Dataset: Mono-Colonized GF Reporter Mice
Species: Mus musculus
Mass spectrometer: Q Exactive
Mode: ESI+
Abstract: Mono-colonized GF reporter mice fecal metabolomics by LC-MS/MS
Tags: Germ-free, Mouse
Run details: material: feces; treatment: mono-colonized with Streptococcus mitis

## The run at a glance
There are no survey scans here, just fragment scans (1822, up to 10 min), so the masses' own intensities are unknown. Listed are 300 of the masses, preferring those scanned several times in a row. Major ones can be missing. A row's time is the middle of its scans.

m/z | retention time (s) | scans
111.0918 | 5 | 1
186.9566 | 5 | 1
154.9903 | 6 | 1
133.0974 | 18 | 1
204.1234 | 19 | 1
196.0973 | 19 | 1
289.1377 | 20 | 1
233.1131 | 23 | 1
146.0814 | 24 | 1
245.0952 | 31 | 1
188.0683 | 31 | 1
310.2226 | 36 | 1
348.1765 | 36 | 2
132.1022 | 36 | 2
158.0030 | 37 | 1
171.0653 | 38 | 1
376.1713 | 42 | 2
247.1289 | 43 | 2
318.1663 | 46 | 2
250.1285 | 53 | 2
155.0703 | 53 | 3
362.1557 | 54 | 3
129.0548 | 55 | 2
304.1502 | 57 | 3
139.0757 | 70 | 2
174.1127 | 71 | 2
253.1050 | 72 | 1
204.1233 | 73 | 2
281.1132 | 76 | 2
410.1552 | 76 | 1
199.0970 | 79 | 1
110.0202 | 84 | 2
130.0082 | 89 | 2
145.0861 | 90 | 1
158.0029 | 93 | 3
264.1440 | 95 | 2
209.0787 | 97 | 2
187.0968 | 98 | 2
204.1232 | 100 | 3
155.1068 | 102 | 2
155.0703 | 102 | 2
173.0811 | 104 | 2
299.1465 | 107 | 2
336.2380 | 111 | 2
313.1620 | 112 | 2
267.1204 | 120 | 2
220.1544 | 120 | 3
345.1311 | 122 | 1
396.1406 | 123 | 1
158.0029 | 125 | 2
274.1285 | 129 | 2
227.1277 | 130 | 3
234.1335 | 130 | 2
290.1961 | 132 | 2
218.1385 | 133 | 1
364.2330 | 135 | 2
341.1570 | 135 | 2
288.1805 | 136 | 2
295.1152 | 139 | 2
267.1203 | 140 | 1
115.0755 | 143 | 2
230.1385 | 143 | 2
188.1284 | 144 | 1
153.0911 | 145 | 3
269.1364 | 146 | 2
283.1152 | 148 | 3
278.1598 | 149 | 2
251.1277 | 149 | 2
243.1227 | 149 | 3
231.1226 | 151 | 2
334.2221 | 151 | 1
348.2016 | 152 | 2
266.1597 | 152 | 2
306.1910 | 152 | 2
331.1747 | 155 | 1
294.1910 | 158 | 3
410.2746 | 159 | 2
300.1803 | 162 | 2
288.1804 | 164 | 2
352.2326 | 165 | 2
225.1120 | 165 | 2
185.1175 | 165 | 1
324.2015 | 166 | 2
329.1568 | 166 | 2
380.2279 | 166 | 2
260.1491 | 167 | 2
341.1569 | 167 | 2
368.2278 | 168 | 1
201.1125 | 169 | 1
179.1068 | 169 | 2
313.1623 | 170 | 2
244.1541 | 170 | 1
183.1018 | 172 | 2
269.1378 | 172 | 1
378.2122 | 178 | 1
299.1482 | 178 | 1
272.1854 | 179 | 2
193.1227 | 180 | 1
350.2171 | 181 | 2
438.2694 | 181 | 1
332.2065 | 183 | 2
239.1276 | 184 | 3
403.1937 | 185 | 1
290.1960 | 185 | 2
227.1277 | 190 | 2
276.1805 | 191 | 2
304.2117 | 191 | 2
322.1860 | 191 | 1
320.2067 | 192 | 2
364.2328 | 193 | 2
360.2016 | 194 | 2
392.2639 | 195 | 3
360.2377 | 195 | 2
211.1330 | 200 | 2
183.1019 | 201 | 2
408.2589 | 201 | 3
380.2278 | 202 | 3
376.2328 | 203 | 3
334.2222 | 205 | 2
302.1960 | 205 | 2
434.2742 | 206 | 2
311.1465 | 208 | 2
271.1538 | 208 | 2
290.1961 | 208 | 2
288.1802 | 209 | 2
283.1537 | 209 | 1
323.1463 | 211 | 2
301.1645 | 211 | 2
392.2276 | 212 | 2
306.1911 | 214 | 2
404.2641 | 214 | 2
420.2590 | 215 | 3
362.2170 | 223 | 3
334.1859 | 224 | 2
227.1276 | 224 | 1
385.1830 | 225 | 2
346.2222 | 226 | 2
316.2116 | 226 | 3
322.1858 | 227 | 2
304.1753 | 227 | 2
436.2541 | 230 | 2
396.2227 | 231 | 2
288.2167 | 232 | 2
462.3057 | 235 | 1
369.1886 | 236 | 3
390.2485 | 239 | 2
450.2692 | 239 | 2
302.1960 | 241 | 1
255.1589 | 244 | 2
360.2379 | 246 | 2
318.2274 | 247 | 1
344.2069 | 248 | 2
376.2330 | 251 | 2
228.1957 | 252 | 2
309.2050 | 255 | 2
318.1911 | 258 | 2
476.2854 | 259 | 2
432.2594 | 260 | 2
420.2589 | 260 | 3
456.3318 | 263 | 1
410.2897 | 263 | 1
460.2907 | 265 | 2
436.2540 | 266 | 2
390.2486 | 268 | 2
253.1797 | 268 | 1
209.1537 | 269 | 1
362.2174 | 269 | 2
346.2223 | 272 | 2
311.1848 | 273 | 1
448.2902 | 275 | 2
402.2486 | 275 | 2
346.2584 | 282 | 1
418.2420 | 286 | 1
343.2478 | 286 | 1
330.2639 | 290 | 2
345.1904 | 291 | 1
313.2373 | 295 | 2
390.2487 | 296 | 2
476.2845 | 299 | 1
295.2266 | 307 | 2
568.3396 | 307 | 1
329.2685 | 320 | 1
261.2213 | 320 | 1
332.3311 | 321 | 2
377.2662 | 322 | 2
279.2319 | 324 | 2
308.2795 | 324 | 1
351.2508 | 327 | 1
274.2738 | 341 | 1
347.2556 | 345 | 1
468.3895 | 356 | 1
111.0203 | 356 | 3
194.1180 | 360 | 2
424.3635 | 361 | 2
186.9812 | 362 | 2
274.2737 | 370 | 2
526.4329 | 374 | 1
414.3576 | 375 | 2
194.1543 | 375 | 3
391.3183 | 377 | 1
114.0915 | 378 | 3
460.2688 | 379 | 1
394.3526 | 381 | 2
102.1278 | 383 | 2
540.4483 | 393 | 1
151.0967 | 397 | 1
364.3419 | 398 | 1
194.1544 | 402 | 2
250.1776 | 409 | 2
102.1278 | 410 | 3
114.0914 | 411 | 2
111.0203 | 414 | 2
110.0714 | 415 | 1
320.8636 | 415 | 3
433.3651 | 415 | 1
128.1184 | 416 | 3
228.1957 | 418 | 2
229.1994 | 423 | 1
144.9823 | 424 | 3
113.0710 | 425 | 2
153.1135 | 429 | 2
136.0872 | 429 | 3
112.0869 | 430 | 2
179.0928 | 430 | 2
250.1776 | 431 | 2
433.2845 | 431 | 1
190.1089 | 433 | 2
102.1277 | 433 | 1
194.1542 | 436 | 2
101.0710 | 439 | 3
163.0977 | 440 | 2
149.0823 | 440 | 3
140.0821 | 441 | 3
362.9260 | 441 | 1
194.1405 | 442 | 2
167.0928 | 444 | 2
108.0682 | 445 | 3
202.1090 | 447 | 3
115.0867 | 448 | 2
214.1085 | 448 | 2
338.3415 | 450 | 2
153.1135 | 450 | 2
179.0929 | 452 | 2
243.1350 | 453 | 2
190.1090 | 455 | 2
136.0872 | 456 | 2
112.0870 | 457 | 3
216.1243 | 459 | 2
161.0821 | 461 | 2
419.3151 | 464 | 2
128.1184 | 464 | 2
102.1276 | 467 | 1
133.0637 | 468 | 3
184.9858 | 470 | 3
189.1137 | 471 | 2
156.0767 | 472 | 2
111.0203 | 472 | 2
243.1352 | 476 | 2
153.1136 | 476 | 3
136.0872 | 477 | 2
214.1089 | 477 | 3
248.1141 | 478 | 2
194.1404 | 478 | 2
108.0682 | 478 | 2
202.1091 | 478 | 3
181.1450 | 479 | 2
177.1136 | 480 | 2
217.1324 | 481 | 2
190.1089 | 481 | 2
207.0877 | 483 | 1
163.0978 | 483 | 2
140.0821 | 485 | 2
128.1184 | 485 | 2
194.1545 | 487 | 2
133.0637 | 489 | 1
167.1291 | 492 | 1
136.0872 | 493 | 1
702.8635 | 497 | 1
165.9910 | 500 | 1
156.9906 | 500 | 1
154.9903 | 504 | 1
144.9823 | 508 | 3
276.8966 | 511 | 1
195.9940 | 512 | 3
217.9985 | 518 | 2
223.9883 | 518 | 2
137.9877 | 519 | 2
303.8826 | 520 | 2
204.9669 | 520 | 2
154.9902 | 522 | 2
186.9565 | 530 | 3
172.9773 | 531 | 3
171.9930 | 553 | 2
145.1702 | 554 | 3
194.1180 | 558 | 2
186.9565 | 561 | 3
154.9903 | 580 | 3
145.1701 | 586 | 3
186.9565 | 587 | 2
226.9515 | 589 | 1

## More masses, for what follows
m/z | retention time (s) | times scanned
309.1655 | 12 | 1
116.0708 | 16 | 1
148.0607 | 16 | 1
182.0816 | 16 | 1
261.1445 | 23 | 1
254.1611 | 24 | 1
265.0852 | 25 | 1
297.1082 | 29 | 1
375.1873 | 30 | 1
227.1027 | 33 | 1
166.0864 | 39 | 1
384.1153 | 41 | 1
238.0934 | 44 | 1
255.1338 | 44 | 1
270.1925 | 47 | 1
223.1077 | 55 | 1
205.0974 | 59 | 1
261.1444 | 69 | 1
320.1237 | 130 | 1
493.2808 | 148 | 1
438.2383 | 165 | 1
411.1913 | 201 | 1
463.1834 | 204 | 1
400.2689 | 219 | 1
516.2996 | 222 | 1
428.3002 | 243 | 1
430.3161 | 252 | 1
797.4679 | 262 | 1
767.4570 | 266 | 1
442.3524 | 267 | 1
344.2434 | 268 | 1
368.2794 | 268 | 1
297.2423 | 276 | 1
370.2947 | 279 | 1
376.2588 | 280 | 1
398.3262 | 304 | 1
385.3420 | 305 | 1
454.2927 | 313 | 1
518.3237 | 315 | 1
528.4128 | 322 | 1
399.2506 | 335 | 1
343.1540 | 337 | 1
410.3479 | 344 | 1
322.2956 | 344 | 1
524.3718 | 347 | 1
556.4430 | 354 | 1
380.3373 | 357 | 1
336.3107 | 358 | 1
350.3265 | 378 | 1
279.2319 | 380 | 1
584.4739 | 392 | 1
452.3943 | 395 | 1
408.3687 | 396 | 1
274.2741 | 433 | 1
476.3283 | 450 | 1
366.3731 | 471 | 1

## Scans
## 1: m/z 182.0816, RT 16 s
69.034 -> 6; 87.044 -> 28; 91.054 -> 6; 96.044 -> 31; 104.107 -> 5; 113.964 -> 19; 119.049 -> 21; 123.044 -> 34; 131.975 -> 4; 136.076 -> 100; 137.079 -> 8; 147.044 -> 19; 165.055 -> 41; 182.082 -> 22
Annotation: [M+H]+ of C9H11NO3. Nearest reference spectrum Tyrosine, NC(Cc1ccc(O)cc1)C(=O)O; the fit is partial, so an isomer is as likely.
Peak formulas, by exact mass:
- m/z 182.082 precursor
- m/z 165.055 C9H9O3+ (loss of NH3)
- m/z 147.044 C9H7O2+ (loss of H2O + NH3)
- m/z 136.076 C8H10NO+ (loss of CH2O2)
- m/z 123.044 C7H7O2+ (loss of C2H5NO)
- m/z 119.049 C8H7O+ (loss of CH5NO2)
- m/z 91.054 C7H7+ (loss of C2H5NO3)

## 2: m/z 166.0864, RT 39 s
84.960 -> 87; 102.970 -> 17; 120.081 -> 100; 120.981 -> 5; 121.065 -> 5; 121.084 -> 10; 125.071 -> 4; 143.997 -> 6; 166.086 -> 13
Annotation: Likely Phenylalanine, NC(Cc1ccccc1)C(=O)O (C9H11NO2, [M+H]+). Some main peaks are unassigned, so the spectrum may be mixed.

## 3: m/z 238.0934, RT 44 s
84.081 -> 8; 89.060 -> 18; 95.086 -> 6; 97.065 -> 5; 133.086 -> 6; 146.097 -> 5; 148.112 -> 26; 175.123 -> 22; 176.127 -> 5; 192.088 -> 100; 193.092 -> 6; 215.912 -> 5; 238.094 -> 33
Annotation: [M+H]+ of C9H11N5O3; best candidate, uncertain: Sepiapterin, CC(O)C(=O)C1=Nc2c([nH]c(N)nc2=O)NC1. Estimated probability 0.53.
Peak formulas, by exact mass:
- m/z 238.094 precursor
- m/z 192.088 C8H10N5O+ (loss of CH2O2)
- m/z 97.065 C6H9O+
- m/z 89.060 C4H9O2+
- m/z 84.081 C5H10N+
Structure candidates for C9H11N5O3 [M+H]+, most likely first:
- Sepiapterin, CC(O)C(=O)C1=Nc2c([nH]c(N)nc2=O)NC1 (53%)
- not listed (47%)

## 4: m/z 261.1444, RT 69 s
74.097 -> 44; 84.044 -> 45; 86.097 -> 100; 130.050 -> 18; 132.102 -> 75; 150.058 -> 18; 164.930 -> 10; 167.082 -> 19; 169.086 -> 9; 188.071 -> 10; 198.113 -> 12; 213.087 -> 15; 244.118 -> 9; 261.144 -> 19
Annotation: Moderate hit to gamma-Glutamylleucine, CC(C)CC(N=C(O)CCC(N)C(=O)O)C(=O)O; C11H20N2O5 as [M+H]+. The formula is firmer than the structure.
Peak formulas, by exact mass:
- m/z 261.144 precursor
- m/z 244.118 C11H18NO5+ (loss of NH3)
- m/z 198.113 C10H16NO3+ (loss of CH5NO2)
- m/z 169.086 C9H13O3+ (loss of C2H8N2O2)
- m/z 132.102 C6H14NO2+
- m/z 130.050 C5H8NO3+
- m/z 86.097 C5H12N+
- m/z 84.044 C4H6NO+

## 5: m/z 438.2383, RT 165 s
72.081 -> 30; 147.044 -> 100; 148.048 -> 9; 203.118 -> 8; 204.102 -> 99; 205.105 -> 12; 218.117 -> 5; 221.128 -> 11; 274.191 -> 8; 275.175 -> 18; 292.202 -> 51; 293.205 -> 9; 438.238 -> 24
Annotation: Neutral formula C25H31N3O4 ([M+H]+); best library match Dicoumaroyl Spermidine, SMILES O=C(C=Cc1ccc(O)cc1)NCCCCNCCCNC(=O)C=Cc1ccc(O)cc1.
Peak formulas, by exact mass:
- m/z 438.238 precursor
- m/z 292.202 C16H26N3O2+
- m/z 275.175 C16H23N2O2+
- m/z 274.191 C16H24N3O+
- m/z 221.128 C12H17N2O2+ (*NCCCNC(=O)C=Cc1ccc(O)cc1)
- m/z 204.102 C12H14NO2+ (*CCCNC(=O)C=Cc1ccc(O)cc1)
- m/z 203.118 C12H15N2O+
- m/z 147.044 C9H7O2+ coumaroyl acylium
- m/z 72.081 C4H10N+

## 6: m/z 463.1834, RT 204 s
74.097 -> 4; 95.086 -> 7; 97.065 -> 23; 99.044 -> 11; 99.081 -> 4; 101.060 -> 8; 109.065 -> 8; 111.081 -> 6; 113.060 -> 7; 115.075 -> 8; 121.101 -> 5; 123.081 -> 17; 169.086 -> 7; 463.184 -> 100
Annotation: [M+Na]+ of C24H28N2O6; best candidate, uncertain: Diferuloyl putrescine, COc1cc(C=CC(=O)NCCCCNC(=O)C=Cc2ccc(O)c(OC)c2)ccc1O. This ion alone may not settle the call. Estimated probability 0.63.
Peak formulas, by exact mass:
- m/z 463.184 precursor
- m/z 169.086 C9H13O3+
- m/z 115.075 C6H11O2+
- m/z 113.060 C6H9O2+
- m/z 111.081 C7H11O+
- m/z 109.065 C7H9O+
- m/z 101.060 C5H9O2+
- m/z 99.081 C6H11O+
- m/z 99.044 C5H7O2+
- m/z 97.065 C6H9O+
- m/z 95.086 C7H11+
- m/z 74.097 C4H12N+

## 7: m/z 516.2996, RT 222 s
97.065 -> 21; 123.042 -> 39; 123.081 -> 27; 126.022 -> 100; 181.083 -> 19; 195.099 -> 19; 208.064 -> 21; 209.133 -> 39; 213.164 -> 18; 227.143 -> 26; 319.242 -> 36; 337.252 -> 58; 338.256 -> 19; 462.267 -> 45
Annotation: Level 3: C26H45NO7S | [M+H]+ | Taurocholic acid or isomer | CC(CCC(=O)NCCS(=O)(=O)O)C1CCC2C3C(O)CC4CC(O)CCC4(C)C3CC(O)C12C.
Peak formulas, by exact mass:
- m/z 462.267 C26H40NO4S+ (loss of 3 H2O)
- m/z 337.252 C24H33O+
- m/z 319.242 C24H31+
- m/z 227.143 C16H19O+
- m/z 213.164 C16H21+
- m/z 209.133 C16H17+
- m/z 208.064 C7H14NO4S+
- m/z 126.022 C2H8NO3S+

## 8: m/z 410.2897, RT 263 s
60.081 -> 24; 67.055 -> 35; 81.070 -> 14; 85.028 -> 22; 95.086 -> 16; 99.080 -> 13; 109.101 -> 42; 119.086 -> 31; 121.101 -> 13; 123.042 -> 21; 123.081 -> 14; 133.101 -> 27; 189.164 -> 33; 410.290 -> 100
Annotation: Lipid: CAR 16:3;O (C23H39NO5, [M+H]+).
Peak formulas, by exact mass:
- m/z 410.290 precursor
- m/z 189.164 C14H21+
- m/z 133.101 C10H13+
- m/z 119.086 C9H11+
- m/z 109.101 C8H13+
- m/z 99.080 C6H11O+
- m/z 95.086 C7H11+
- m/z 85.028 C4H5O2+
- m/z 81.070 C6H9+
- m/z 67.055 C5H7+
- m/z 60.081 C3H10N+

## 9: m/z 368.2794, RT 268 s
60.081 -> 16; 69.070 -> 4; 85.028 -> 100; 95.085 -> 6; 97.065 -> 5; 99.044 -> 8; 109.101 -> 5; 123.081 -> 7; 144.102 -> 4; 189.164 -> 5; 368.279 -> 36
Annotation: Lipid: CAR 14:2 (C21H37NO4, [M+H]+).
Peak formulas, by exact mass:
- m/z 368.279 precursor
- m/z 189.164 C14H21+
- m/z 144.102 C7H14NO2+
- m/z 109.101 C8H13+
- m/z 99.044 C5H7O2+
- m/z 97.065 C6H9O+
- m/z 95.085 C7H11+
- m/z 85.028 C4H5O2+
- m/z 69.070 C5H9+
- m/z 60.081 C3H10N+

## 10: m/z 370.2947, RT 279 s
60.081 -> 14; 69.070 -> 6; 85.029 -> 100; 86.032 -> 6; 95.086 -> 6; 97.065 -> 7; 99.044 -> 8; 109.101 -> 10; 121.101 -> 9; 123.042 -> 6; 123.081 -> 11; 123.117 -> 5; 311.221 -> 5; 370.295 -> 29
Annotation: CAR 14:1, C21H39NO4, [M+H]+; acylcarnitine by its class-specific fragments.
Peak formulas, by exact mass:
- m/z 370.295 precursor
- m/z 311.221 C18H31O4+ (loss of C3H9N)
- m/z 123.117 C9H15+
- m/z 109.101 C8H13+
- m/z 99.044 C5H7O2+
- m/z 97.065 C6H9O+
- m/z 95.086 C7H11+
- m/z 85.029 C4H5O2+
- m/z 69.070 C5H9+
- m/z 60.081 C3H10N+

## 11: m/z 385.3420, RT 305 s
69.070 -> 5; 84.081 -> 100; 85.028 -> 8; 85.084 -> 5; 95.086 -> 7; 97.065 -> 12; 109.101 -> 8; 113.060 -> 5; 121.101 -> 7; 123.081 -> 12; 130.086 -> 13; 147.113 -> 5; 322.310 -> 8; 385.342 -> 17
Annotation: Likely Ornithine-C17:0, CCCCCCCCCCCCCCCCC(=O)NC(CCCN)C(=O)O or a close isomer (C22H44N2O3, [M+H]+). Estimated probability 0.79.
Peak formulas, by exact mass:
- m/z 385.342 precursor
- m/z 322.310 C21H40NO+ (loss of CH5NO2)
- m/z 147.113 C6H15N2O2+
- m/z 130.086 C6H12NO2+
- m/z 113.060 C6H9O2+
- m/z 109.101 C8H13+
- m/z 97.065 C6H9O+
- m/z 95.086 C7H11+
- m/z 85.028 C4H5O2+
- m/z 84.081 C5H10N+
- m/z 69.070 C5H9+

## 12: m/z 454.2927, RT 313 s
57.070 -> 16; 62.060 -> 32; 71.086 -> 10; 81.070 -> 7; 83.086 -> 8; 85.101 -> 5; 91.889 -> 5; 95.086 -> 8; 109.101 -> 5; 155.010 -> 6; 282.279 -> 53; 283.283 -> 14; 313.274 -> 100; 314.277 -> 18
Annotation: Fragments are those of a lysophosphatidylethanolamine. Mass fits LPE 16:0, C21H44NO7P, as [M+H]+.
Peak formulas, by exact mass:
- m/z 313.274 C19H37O3+
- m/z 282.279 C18H36NO+
- m/z 155.010 C3H8O5P+
- m/z 109.101 C8H13+
- m/z 95.086 C7H11+
- m/z 85.101 C6H13+
- m/z 83.086 C6H11+
- m/z 81.070 C6H9+
- m/z 71.086 C5H11+
- m/z 62.060 C2H8NO+
- m/z 57.070 C4H9+

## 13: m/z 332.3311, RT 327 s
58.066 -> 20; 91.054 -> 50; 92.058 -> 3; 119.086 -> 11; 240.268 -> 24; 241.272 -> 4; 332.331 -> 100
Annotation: [M]+ of C23H42N: Benzyl-dimethyl-tetradecylammonium, CCCCCCCCCCCCCC[N+](C)(C)Cc1ccccc1, or an isomer much like it. Estimated probability 0.95.
Peak formulas, by exact mass:
- m/z 332.331 precursor
- m/z 240.268 C16H34N+ (loss of C7H8)
- m/z 119.086 C9H11+
- m/z 91.054 C7H7+
- m/z 58.066 C3H8N+

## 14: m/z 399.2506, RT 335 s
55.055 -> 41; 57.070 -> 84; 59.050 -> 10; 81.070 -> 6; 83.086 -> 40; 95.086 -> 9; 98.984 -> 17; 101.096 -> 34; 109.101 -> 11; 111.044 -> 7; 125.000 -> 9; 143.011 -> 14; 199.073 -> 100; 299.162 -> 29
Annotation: Best structure, with high confidence: Tri(butoxyethyl)phosphate, CCCCOCCOP(=O)(OCCOCCCC)OCCOCCCC (C18H39O7P, [M+H]+). Estimated probability 0.94.
Peak formulas, by exact mass:
- m/z 299.162 C12H28O6P+ (*OP(=O)(OCCOCCCC)OCCOCCCC)
- m/z 199.073 C6H16O5P+
- m/z 143.011 C2H8O5P+
- m/z 125.000 C2H6O4P+
- m/z 111.044 C6H7O2+
- m/z 109.101 C8H13+
- m/z 101.096 C6H13O+ (*CCOCCCC)
- m/z 98.984 H4O4P+
- m/z 95.086 C7H11+
- m/z 83.086 C6H11+
- m/z 81.070 C6H9+
- m/z 59.050 C3H7O+
- m/z 57.070 C4H9+ (*CCCC)
- m/z 55.055 C4H7+
Structure candidates for C18H39O7P [M+H]+, most likely first:
- Tri(butoxyethyl)phosphate, CCCCOCCOP(=O)(OCCOCCCC)OCCOCCCC (94%)
- not listed (6%)

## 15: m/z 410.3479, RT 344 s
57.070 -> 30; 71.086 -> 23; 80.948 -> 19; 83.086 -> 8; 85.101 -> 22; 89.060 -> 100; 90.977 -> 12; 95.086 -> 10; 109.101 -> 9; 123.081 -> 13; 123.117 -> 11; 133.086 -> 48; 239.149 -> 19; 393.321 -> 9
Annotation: Tentatively 2-[2-[2-[2-(2-undecoxyethoxy)ethoxy]ethoxy]ethoxy]ethanol, CCCCCCCCCCCOCCOCCOCCOCCOCCO or a related isomer (C21H44O6, [M+NH4]+). Estimated probability 0.64.
Peak formulas, by exact mass:
- m/z 393.321 C21H45O6+ (loss of NH3)
- m/z 239.149 C10H23O6+
- m/z 123.117 C9H15+
- m/z 109.101 C8H13+
- m/z 95.086 C7H11+
- m/z 85.101 C6H13+
- m/z 83.086 C6H11+
- m/z 71.086 C5H11+
- m/z 57.070 C4H9+

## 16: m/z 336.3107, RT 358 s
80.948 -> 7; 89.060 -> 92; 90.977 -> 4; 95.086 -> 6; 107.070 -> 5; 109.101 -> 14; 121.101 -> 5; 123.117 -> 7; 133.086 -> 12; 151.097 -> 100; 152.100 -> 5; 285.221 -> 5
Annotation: Tentatively Triethylene Glycol Monododecyl Ether, CCCCCCCCCCCCOCCOCCOCCO or a related isomer (C18H38O4, [M+NH4]+). Estimated probability 0.51.
Peak formulas, by exact mass:
- m/z 151.097 C6H15O4+
- m/z 123.117 C9H15+
- m/z 109.101 C8H13+
- m/z 107.070 C4H11O3+
- m/z 95.086 C7H11+

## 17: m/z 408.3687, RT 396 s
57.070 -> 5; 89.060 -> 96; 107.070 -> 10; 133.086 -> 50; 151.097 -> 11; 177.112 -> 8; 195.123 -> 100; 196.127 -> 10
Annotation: Tentatively 2-[2-[2-(2-tetradecoxyethoxy)ethoxy]ethoxy]ethanol, CCCCCCCCCCCCCCOCCOCCOCCOCCO or a related isomer (C22H46O5, [M+NH4]+). Estimated probability 0.63. Likely class: Organooxygen compounds.
Peak formulas, by exact mass:
- m/z 195.123 C8H19O5+
- m/z 151.097 C6H15O4+
- m/z 107.070 C4H11O3+
- m/z 57.070 C4H9+

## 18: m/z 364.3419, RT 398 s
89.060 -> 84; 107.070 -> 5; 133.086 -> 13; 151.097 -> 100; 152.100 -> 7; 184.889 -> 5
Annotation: Tentatively 2-[2-(2-tetradecoxyethoxy)ethoxy]ethanol, CCCCCCCCCCCCCCOCCOCCOCCO or a related isomer (C20H42O4, [M+NH4]+). Estimated probability 0.52. Likely class: Organooxygen compounds.
Peak formulas, by exact mass:
- m/z 151.097 C6H15O4+
- m/z 107.070 C4H11O3+

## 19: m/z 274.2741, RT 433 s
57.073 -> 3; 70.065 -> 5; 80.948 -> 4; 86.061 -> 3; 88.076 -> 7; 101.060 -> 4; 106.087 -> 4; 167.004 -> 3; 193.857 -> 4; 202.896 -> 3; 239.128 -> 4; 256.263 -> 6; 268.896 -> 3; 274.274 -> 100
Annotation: Tentatively Lauryldiethanolamine, CCCCCCCCCCCCN(CCO)CCO or a related isomer (C16H35NO2, [M+H]+). Estimated probability 0.63.
Peak formulas, by exact mass:
- m/z 274.274 precursor
- m/z 256.263 C16H34NO+ (loss of H2O)
- m/z 106.087 C4H12NO2+
- m/z 101.060 C5H9O2+
- m/z 88.076 C4H10NO+
- m/z 86.061 C4H8NO+
- m/z 70.065 C4H8N+
Structure candidates, most likely first:
- Lauryldiethanolamine, CCCCCCCCCCCCN(CCO)CCO as [M+H]+ (43%)
- Palmitic acid, CCCCCCCCCCCCCCCC(=O)O as [M+NH4]+ (11%)
- not listed (46%)

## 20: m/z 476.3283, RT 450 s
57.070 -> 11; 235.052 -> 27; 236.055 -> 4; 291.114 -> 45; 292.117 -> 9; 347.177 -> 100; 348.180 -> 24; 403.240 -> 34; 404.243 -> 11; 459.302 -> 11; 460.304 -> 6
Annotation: [M+NH4]+ of C28H43O3P; best candidate, uncertain: bis(2,4-ditert-butylphenyl) hydrogen phosphite, CC(C)(C)c1ccc(OP(O)Oc2ccc(C(C)(C)C)cc2C(C)(C)C)c(C(C)(C)C)c1. Estimated probability 0.58. Likely class: Benzene and substituted derivatives.
Peak formulas, by exact mass:
- m/z 459.302 C28H44O3P+ (loss of NH3)
- m/z 403.240 C24H36O3P+ (loss of C4H11N)
- m/z 347.177 C20H28O3P+
- m/z 291.114 C16H20O3P+
- m/z 235.052 C12H12O3P+
- m/z 57.070 C4H9+
Structure candidates for C28H43O3P [M+NH4]+, most likely first:
- bis(2,4-ditert-butylphenyl) hydrogen phosphite, CC(C)(C)c1ccc(OP(O)Oc2ccc(C(C)(C)C)cc2C(C)(C)C)c(C(C)(C)C)c1 (58%)
- not listed (42%)

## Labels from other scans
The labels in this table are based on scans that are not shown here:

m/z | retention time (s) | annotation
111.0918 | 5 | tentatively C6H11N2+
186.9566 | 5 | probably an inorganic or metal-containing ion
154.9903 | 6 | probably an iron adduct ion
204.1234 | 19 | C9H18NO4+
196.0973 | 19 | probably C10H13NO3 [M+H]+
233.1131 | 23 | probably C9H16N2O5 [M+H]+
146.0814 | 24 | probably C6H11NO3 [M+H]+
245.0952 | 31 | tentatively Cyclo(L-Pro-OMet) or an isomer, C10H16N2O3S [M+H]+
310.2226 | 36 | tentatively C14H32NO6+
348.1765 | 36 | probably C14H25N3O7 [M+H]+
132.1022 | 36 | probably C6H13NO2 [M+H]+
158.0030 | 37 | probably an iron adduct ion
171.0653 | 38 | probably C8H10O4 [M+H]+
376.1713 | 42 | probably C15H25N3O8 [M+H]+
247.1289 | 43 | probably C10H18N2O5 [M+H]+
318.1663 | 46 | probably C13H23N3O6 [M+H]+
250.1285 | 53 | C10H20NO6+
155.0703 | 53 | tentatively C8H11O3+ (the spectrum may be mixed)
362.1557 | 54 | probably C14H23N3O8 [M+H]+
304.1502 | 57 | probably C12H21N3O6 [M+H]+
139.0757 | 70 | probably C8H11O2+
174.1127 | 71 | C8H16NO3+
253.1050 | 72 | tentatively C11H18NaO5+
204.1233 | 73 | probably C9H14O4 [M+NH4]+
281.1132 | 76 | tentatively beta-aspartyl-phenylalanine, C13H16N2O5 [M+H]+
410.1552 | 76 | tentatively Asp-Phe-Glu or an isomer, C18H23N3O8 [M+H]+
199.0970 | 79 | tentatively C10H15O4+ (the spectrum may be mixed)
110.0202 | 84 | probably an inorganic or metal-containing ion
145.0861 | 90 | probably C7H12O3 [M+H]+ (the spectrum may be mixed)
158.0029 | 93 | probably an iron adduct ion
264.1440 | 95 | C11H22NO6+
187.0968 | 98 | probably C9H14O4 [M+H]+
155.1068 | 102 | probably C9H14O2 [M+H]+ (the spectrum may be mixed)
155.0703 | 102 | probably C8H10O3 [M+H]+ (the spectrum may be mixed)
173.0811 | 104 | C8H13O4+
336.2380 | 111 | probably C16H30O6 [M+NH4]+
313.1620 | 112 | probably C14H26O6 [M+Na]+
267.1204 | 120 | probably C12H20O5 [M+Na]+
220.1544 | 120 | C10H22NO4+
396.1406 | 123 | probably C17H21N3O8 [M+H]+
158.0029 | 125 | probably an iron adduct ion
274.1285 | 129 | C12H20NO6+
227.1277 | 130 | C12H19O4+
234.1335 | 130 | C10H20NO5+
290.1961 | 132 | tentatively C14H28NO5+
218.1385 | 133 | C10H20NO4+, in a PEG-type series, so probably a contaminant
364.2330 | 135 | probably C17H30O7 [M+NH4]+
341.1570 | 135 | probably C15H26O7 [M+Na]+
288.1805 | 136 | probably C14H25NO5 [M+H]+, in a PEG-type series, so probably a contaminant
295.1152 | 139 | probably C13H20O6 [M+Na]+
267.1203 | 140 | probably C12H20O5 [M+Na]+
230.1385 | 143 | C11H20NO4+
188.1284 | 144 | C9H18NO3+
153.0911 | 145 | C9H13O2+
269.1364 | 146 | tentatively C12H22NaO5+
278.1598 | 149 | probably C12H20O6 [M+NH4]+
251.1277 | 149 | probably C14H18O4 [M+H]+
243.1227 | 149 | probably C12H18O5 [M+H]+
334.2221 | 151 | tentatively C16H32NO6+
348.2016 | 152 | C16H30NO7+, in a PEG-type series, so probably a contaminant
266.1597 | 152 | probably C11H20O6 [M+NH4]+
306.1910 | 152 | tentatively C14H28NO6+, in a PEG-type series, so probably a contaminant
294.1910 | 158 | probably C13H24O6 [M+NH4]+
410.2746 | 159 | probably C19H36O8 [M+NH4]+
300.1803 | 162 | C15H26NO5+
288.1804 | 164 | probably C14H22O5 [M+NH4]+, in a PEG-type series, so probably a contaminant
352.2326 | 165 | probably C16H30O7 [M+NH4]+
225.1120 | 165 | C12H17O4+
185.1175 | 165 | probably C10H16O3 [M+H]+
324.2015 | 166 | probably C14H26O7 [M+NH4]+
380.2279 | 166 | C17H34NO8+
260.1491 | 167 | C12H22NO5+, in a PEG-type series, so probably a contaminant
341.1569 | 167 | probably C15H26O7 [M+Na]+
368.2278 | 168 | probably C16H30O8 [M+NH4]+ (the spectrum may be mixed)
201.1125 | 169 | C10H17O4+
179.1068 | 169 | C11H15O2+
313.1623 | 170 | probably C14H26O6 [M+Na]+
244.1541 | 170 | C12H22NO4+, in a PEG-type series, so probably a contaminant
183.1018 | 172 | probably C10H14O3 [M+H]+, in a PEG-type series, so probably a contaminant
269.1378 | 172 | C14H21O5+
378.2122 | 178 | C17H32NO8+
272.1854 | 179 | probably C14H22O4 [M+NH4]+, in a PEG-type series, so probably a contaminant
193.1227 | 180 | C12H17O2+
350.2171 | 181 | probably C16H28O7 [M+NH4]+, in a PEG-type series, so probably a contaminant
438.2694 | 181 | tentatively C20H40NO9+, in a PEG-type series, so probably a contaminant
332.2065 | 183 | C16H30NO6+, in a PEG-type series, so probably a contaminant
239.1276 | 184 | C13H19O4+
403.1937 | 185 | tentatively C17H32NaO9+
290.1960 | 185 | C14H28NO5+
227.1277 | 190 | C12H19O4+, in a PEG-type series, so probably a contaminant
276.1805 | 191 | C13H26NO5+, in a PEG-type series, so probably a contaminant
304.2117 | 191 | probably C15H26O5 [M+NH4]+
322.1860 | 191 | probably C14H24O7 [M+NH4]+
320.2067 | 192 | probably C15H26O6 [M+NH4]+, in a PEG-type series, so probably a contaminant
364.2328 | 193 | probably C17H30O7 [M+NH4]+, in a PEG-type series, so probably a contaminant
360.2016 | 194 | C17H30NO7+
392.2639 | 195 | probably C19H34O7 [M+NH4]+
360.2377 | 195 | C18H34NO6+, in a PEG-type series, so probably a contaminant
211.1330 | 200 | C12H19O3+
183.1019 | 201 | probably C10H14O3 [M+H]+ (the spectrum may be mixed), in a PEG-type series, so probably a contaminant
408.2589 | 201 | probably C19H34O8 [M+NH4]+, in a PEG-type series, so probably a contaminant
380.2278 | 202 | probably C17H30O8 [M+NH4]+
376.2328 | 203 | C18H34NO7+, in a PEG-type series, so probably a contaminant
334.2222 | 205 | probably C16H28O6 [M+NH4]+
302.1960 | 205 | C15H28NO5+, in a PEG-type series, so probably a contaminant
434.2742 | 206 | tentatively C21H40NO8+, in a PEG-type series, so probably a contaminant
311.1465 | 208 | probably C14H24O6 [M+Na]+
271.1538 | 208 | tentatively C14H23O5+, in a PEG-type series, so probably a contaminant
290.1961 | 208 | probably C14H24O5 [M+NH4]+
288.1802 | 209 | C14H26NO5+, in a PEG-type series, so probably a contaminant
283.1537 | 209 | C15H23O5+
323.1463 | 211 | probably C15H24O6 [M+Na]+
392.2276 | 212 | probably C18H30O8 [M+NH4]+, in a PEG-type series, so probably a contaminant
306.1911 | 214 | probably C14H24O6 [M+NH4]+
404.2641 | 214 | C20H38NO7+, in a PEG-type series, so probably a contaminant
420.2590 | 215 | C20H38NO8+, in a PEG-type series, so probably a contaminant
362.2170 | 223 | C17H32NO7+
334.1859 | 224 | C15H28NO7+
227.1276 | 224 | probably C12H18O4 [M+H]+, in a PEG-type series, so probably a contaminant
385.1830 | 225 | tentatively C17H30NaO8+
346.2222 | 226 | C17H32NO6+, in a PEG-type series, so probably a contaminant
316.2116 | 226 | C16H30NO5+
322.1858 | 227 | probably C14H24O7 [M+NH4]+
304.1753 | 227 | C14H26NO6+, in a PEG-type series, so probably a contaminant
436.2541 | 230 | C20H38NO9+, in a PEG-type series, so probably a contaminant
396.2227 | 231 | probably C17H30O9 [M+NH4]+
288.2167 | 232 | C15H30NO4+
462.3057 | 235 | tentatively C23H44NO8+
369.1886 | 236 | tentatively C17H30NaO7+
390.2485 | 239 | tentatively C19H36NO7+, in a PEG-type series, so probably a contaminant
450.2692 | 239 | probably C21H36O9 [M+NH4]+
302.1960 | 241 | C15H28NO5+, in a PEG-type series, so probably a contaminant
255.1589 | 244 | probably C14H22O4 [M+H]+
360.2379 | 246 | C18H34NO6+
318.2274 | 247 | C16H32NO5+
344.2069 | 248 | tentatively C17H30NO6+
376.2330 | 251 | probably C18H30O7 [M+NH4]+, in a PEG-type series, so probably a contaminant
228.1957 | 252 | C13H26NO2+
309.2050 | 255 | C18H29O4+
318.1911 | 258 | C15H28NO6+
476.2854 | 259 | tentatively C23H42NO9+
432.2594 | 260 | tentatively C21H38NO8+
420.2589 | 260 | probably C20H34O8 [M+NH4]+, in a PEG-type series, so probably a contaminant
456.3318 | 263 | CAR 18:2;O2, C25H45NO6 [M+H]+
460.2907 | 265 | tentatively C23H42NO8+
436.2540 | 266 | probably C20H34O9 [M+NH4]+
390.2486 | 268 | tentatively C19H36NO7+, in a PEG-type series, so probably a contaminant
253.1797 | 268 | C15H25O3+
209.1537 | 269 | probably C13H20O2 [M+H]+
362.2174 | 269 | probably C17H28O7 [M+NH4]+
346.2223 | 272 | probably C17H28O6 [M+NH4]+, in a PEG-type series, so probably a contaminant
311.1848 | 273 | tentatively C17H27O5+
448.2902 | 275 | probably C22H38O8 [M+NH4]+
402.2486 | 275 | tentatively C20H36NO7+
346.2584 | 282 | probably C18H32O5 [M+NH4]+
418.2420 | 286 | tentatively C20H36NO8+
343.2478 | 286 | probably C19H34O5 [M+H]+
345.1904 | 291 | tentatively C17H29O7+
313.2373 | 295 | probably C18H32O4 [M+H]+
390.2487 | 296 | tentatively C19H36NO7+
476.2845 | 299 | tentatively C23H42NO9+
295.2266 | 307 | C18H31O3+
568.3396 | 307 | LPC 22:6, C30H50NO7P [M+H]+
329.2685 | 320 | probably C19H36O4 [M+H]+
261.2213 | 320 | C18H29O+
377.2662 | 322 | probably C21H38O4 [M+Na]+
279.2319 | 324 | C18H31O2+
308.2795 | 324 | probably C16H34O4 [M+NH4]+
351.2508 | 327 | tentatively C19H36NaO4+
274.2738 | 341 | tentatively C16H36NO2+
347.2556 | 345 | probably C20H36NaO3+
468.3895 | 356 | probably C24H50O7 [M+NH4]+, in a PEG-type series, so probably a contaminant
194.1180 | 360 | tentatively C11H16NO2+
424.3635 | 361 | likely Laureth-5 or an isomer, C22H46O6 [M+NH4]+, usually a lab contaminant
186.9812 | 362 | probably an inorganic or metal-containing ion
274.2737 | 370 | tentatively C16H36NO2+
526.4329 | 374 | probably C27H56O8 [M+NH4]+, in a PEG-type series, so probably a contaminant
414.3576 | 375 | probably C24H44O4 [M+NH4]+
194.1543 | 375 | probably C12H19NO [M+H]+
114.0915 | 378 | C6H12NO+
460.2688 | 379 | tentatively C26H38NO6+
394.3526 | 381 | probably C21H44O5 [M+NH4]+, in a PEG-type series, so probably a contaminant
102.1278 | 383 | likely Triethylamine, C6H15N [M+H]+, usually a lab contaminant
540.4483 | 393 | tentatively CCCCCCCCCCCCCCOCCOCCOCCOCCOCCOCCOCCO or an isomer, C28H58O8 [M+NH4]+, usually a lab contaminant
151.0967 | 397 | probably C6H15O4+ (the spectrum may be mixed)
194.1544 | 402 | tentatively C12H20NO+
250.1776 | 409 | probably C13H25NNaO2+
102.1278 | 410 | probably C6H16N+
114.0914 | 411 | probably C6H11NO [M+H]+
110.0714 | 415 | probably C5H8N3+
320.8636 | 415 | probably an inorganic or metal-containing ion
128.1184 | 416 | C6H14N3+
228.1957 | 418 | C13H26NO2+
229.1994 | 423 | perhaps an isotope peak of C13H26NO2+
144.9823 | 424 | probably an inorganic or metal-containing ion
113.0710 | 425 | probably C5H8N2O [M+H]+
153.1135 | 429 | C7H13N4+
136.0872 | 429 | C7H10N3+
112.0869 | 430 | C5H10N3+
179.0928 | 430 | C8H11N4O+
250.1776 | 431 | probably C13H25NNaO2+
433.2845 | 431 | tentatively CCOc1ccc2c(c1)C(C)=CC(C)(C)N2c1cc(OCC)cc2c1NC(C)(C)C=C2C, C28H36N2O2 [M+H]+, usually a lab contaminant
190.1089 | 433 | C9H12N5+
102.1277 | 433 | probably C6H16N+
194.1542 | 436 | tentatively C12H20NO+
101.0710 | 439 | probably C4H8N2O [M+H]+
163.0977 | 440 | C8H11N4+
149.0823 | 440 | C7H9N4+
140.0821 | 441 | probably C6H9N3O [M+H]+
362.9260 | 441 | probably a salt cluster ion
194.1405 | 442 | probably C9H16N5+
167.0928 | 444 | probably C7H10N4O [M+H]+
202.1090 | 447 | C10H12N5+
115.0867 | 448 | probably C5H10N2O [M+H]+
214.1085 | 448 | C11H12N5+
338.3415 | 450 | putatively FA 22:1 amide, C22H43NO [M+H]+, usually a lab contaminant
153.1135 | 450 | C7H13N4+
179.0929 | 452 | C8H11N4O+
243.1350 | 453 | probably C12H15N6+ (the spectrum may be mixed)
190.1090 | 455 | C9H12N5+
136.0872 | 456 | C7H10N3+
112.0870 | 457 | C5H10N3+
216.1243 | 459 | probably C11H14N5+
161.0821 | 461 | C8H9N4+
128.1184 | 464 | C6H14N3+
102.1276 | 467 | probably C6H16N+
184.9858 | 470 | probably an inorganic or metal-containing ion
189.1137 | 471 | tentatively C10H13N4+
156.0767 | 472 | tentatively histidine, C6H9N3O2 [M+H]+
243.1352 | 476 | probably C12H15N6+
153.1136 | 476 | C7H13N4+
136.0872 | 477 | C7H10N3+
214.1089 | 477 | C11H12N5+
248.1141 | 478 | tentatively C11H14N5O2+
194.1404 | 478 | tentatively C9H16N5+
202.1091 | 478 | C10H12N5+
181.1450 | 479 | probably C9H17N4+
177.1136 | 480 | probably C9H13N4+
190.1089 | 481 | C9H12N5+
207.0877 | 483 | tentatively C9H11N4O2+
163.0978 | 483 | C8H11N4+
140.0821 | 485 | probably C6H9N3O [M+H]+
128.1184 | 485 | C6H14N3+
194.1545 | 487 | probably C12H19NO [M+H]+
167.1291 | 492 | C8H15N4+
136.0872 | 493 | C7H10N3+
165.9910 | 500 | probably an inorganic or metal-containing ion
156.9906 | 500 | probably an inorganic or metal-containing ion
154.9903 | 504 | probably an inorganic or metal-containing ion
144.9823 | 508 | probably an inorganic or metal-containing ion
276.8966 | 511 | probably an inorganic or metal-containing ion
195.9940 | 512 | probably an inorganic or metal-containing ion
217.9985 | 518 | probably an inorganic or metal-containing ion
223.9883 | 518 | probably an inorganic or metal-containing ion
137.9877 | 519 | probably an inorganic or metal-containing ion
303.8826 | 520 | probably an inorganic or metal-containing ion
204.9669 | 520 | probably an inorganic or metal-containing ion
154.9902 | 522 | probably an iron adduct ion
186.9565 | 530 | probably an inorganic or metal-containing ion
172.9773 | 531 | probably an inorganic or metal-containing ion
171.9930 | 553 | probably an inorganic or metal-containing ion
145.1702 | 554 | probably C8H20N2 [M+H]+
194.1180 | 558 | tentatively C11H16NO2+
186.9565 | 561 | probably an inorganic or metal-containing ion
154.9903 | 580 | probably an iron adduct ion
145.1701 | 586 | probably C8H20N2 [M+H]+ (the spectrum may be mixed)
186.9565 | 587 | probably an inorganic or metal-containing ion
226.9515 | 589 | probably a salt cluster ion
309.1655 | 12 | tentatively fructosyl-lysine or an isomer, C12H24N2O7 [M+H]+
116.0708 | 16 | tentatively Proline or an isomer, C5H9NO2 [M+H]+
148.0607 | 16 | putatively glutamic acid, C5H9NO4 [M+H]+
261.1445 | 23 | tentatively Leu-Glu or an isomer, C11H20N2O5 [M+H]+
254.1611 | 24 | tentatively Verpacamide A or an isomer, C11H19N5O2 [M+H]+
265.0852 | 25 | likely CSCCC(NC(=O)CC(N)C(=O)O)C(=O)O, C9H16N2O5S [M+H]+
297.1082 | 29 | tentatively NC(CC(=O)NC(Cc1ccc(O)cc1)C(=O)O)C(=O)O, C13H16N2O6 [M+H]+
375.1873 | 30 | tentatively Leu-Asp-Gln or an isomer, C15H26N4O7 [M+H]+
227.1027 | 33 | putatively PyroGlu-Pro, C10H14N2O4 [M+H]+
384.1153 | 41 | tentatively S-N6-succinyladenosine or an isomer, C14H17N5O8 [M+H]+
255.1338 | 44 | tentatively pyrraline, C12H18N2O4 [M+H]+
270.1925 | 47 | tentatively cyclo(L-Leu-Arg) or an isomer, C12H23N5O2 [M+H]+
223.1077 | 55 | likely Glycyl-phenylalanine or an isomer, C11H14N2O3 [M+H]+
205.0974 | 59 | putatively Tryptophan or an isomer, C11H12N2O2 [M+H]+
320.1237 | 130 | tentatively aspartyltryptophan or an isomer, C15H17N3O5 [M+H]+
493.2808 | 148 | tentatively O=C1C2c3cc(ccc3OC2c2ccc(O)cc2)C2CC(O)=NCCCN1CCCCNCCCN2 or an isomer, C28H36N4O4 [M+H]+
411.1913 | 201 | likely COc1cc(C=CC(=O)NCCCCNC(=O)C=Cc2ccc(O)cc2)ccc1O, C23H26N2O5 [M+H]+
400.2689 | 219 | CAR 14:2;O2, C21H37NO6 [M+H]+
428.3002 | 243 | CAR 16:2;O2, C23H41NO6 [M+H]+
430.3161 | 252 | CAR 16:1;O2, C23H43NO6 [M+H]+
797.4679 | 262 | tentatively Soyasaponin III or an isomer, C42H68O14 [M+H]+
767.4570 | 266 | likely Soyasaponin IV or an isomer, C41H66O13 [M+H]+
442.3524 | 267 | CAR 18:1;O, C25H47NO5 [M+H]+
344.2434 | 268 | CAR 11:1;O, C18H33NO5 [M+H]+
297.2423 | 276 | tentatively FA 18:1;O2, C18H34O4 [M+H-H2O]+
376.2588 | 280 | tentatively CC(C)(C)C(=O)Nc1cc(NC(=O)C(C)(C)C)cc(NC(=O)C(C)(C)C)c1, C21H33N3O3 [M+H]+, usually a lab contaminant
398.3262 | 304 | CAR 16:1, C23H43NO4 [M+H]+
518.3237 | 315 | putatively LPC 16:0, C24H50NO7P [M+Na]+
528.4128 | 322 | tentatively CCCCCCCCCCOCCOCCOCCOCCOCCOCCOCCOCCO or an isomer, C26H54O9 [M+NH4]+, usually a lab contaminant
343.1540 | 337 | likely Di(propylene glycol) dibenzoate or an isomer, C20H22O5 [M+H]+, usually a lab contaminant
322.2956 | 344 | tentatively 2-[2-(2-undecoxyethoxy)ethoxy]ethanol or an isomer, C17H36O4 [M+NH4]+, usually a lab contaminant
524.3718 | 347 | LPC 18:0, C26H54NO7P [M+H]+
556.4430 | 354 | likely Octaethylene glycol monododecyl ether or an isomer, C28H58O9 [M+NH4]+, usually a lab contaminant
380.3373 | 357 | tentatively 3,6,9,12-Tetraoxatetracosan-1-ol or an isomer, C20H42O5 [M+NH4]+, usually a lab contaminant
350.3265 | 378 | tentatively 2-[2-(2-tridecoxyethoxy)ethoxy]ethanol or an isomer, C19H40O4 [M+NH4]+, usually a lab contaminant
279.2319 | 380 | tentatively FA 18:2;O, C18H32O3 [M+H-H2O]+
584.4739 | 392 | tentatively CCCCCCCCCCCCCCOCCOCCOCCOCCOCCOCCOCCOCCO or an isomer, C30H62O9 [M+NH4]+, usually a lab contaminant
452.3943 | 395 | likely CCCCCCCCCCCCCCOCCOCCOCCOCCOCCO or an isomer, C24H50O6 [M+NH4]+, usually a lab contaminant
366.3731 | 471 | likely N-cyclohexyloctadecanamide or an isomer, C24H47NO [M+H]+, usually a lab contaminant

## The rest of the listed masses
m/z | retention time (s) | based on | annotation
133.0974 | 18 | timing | probably [M+NH4]+ of the molecule that gives 116.0708 (tentatively Proline or an isomer)
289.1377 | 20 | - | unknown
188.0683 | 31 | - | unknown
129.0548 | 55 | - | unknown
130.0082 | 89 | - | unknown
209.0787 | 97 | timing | probably [M+Na]+ of the molecule that gives 187.0968 (C9H14O4)
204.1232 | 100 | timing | probably [M+NH4]+ of the molecule that gives 187.0968 (C9H14O4)
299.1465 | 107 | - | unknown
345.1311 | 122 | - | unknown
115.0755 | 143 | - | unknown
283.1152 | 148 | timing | probably [M+Na]+ of the molecule that gives 278.1598 (C12H20O6)
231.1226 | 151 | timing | probably [M+H-H2O]+ of the molecule that gives 266.1597 (C11H20O6)
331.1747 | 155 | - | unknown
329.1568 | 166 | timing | probably [M+Na]+ of the molecule that gives 324.2015 (C14H26O7)
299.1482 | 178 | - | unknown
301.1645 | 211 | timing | probably [M+H]+ of the molecule that gives 323.1463 (C15H24O6)
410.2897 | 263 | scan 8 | CAR 16:3;O, C23H39NO5 [M+H]+
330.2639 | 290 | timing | probably [M+NH4]+ of the molecule that gives 313.2373 (C18H32O4)
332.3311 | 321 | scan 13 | Benzyl-dimethyl-tetradecylammonium or an isomer, C23H42N [M]+, usually a lab contaminant
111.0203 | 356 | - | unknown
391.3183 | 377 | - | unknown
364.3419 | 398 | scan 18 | tentatively 2-[2-(2-tetradecoxyethoxy)ethoxy]ethanol or an isomer, C20H42O4 [M+NH4]+, usually a lab contaminant
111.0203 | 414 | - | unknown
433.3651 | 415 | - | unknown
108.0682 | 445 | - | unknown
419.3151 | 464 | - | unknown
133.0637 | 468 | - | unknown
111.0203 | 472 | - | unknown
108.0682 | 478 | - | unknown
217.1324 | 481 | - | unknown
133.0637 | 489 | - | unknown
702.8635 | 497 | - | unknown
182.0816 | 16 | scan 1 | tentatively Tyrosine or an isomer, C9H11NO3 [M+H]+
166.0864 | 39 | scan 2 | likely Phenylalanine, C9H11NO2 [M+H]+ (the spectrum may be mixed)
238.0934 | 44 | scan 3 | tentatively Sepiapterin, C9H11N5O3 [M+H]+
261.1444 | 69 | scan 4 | tentatively gamma-Glutamylleucine or an isomer, C11H20N2O5 [M+H]+
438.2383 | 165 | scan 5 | putatively Dicoumaroyl Spermidine, C25H31N3O4 [M+H]+
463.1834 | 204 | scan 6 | tentatively Diferuloyl putrescine, C24H28N2O6 [M+Na]+
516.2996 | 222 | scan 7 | tentatively Taurocholic acid or an isomer, C26H45NO7S [M+H]+
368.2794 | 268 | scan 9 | CAR 14:2, C21H37NO4 [M+H]+
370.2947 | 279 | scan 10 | CAR 14:1, C21H39NO4 [M+H]+
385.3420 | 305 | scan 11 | likely Ornithine-C17:0 or an isomer, C22H44N2O3 [M+H]+
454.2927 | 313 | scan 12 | LPE 16:0, C21H44NO7P [M+H]+
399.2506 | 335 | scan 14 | Tri(butoxyethyl)phosphate, C18H39O7P [M+H]+, usually a lab contaminant
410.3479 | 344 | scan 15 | tentatively 2-[2-[2-[2-(2-undecoxyethoxy)ethoxy]ethoxy]ethoxy]ethanol or an isomer, C21H44O6 [M+NH4]+, usually a lab contaminant
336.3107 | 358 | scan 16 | tentatively Triethylene Glycol Monododecyl Ether or an isomer, C18H38O4 [M+NH4]+, usually a lab contaminant
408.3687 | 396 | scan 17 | tentatively 2-[2-[2-(2-tetradecoxyethoxy)ethoxy]ethoxy]ethanol or an isomer, C22H46O5 [M+NH4]+, usually a lab contaminant
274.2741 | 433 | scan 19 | tentatively Lauryldiethanolamine or an isomer, C16H35NO2 [M+H]+, usually a lab contaminant
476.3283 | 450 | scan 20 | tentatively bis(2,4-ditert-butylphenyl) hydrogen phosphite, C28H43O3P [M+NH4]+, usually a lab contaminant

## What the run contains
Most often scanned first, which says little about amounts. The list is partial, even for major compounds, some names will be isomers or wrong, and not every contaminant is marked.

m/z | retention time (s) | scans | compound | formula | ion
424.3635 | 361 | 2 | likely Laureth-5 or an isomer, usually a lab contaminant | C22H46O6 | [M+NH4]+
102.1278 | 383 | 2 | likely Triethylamine, usually a lab contaminant | C6H15N | [M+H]+
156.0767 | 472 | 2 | tentatively histidine | C6H9N3O2 | [M+H]+
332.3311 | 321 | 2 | Benzyl-dimethyl-tetradecylammonium or an isomer, usually a lab contaminant | C23H42N | [M]+
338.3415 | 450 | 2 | putatively FA 22:1 amide, usually a lab contaminant | C22H43NO | [M+H]+
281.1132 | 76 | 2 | tentatively beta-aspartyl-phenylalanine | C13H16N2O5 | [M+H]+
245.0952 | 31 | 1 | tentatively Cyclo(L-Pro-OMet) or an isomer | C10H16N2O3S | [M+H]+
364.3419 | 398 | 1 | tentatively 2-[2-(2-tetradecoxyethoxy)ethoxy]ethanol or an isomer, usually a lab contaminant | C20H42O4 | [M+NH4]+
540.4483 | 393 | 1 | tentatively CCCCCCCCCCCCCCOCCOCCOCCOCCOCCOCCOCCO or an isomer, usually a lab contaminant | C28H58O8 | [M+NH4]+
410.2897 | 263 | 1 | CAR 16:3;O | C23H39NO5 | [M+H]+
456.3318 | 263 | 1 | CAR 18:2;O2 | C25H45NO6 | [M+H]+
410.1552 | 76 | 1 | tentatively Asp-Phe-Glu or an isomer | C18H23N3O8 | [M+H]+
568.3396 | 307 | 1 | LPC 22:6 | C30H50NO7P | [M+H]+
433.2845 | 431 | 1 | tentatively CCOc1ccc2c(c1)C(C)=CC(C)(C)N2c1cc(OCC)cc2c1NC(C)(C)C=C2C, usually a lab contaminant | C28H36N2O2 | [M+H]+
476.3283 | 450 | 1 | tentatively bis(2,4-ditert-butylphenyl) hydrogen phosphite, usually a lab contaminant | C28H43O3P | [M+NH4]+
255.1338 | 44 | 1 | tentatively pyrraline | C12H18N2O4 | [M+H]+
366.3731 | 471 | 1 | likely N-cyclohexyloctadecanamide or an isomer, usually a lab contaminant | C24H47NO | [M+H]+
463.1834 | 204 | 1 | tentatively Diferuloyl putrescine | C24H28N2O6 | [M+Na]+
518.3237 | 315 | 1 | putatively LPC 16:0 | C24H50NO7P | [M+Na]+
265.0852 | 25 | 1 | likely CSCCC(NC(=O)CC(N)C(=O)O)C(=O)O | C9H16N2O5S | [M+H]+
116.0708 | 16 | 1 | tentatively Proline or an isomer | C5H9NO2 | [M+H]+
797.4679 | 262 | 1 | tentatively Soyasaponin III or an isomer | C42H68O14 | [M+H]+
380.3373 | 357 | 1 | tentatively 3,6,9,12-Tetraoxatetracosan-1-ol or an isomer, usually a lab contaminant | C20H42O5 | [M+NH4]+
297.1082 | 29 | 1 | tentatively NC(CC(=O)NC(Cc1ccc(O)cc1)C(=O)O)C(=O)O | C13H16N2O6 | [M+H]+
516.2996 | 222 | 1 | tentatively Taurocholic acid or an isomer | C26H45NO7S | [M+H]+
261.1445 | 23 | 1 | tentatively Leu-Glu or an isomer | C11H20N2O5 | [M+H]+
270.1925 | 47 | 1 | tentatively cyclo(L-Leu-Arg) or an isomer | C12H23N5O2 | [M+H]+
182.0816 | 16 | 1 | tentatively Tyrosine or an isomer | C9H11NO3 | [M+H]+
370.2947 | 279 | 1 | CAR 14:1 | C21H39NO4 | [M+H]+
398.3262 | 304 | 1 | CAR 16:1 | C23H43NO4 | [M+H]+
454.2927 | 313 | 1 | LPE 16:0 | C21H44NO7P | [M+H]+
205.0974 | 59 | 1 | putatively Tryptophan or an isomer | C11H12N2O2 | [M+H]+
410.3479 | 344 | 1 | tentatively 2-[2-[2-[2-(2-undecoxyethoxy)ethoxy]ethoxy]ethoxy]ethanol or an isomer, usually a lab contaminant | C21H44O6 | [M+NH4]+
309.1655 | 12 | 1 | tentatively fructosyl-lysine or an isomer | C12H24N2O7 | [M+H]+
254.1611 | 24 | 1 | tentatively Verpacamide A or an isomer | C11H19N5O2 | [M+H]+
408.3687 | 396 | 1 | tentatively 2-[2-[2-(2-tetradecoxyethoxy)ethoxy]ethoxy]ethanol or an isomer, usually a lab contaminant | C22H46O5 | [M+NH4]+
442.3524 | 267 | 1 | CAR 18:1;O | C25H47NO5 | [M+H]+
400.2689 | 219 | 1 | CAR 14:2;O2 | C21H37NO6 | [M+H]+
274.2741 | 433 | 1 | tentatively Lauryldiethanolamine or an isomer, usually a lab contaminant | C16H35NO2 | [M+H]+
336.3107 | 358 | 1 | tentatively Triethylene Glycol Monododecyl Ether or an isomer, usually a lab contaminant | C18H38O4 | [M+NH4]+
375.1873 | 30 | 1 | tentatively Leu-Asp-Gln or an isomer | C15H26N4O7 | [M+H]+
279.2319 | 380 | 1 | tentatively FA 18:2;O | C18H32O3 | [M+H-H2O]+
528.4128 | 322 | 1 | tentatively CCCCCCCCCCOCCOCCOCCOCCOCCOCCOCCOCCO or an isomer, usually a lab contaminant | C26H54O9 | [M+NH4]+
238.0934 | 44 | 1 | tentatively Sepiapterin | C9H11N5O3 | [M+H]+
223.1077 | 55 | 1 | likely Glycyl-phenylalanine or an isomer | C11H14N2O3 | [M+H]+
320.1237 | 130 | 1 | tentatively aspartyltryptophan or an isomer | C15H17N3O5 | [M+H]+
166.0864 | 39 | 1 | likely Phenylalanine (the spectrum may be mixed) | C9H11NO2 | [M+H]+
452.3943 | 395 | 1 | likely CCCCCCCCCCCCCCOCCOCCOCCOCCOCCO or an isomer, usually a lab contaminant | C24H50O6 | [M+NH4]+
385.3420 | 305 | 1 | likely Ornithine-C17:0 or an isomer | C22H44N2O3 | [M+H]+
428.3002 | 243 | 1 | CAR 16:2;O2 | C23H41NO6 | [M+H]+
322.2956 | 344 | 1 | tentatively 2-[2-(2-undecoxyethoxy)ethoxy]ethanol or an isomer, usually a lab contaminant | C17H36O4 | [M+NH4]+
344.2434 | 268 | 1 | CAR 11:1;O | C18H33NO5 | [M+H]+
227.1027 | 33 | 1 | putatively PyroGlu-Pro | C10H14N2O4 | [M+H]+
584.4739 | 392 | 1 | tentatively CCCCCCCCCCCCCCOCCOCCOCCOCCOCCOCCOCCOCCO or an isomer, usually a lab contaminant | C30H62O9 | [M+NH4]+
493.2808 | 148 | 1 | tentatively O=C1C2c3cc(ccc3OC2c2ccc(O)cc2)C2CC(O)=NCCCN1CCCCNCCCN2 or an isomer | C28H36N4O4 | [M+H]+
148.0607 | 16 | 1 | putatively glutamic acid | C5H9NO4 | [M+H]+
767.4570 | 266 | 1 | likely Soyasaponin IV or an isomer | C41H66O13 | [M+H]+
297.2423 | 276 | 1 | tentatively FA 18:1;O2 | C18H34O4 | [M+H-H2O]+
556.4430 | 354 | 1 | likely Octaethylene glycol monododecyl ether or an isomer, usually a lab contaminant | C28H58O9 | [M+NH4]+
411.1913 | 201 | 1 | likely COc1cc(C=CC(=O)NCCCCNC(=O)C=Cc2ccc(O)cc2)ccc1O | C23H26N2O5 | [M+H]+
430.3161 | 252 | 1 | CAR 16:1;O2 | C23H43NO6 | [M+H]+
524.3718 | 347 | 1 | LPC 18:0 | C26H54NO7P | [M+H]+
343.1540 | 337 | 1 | likely Di(propylene glycol) dibenzoate or an isomer, usually a lab contaminant | C20H22O5 | [M+H]+
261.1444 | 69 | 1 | tentatively gamma-Glutamylleucine or an isomer | C11H20N2O5 | [M+H]+
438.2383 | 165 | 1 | putatively Dicoumaroyl Spermidine | C25H31N3O4 | [M+H]+
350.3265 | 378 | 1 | tentatively 2-[2-(2-tridecoxyethoxy)ethoxy]ethanol or an isomer, usually a lab contaminant | C19H40O4 | [M+NH4]+
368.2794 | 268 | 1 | CAR 14:2 | C21H37NO4 | [M+H]+
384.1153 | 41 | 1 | tentatively S-N6-succinyladenosine or an isomer | C14H17N5O8 | [M+H]+
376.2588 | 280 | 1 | tentatively CC(C)(C)C(=O)Nc1cc(NC(=O)C(C)(C)C)cc(NC(=O)C(C)(C)C)c1, usually a lab contaminant | C21H33N3O3 | [M+H]+
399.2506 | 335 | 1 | Tri(butoxyethyl)phosphate, usually a lab contaminant | C18H39O7P | [M+H]+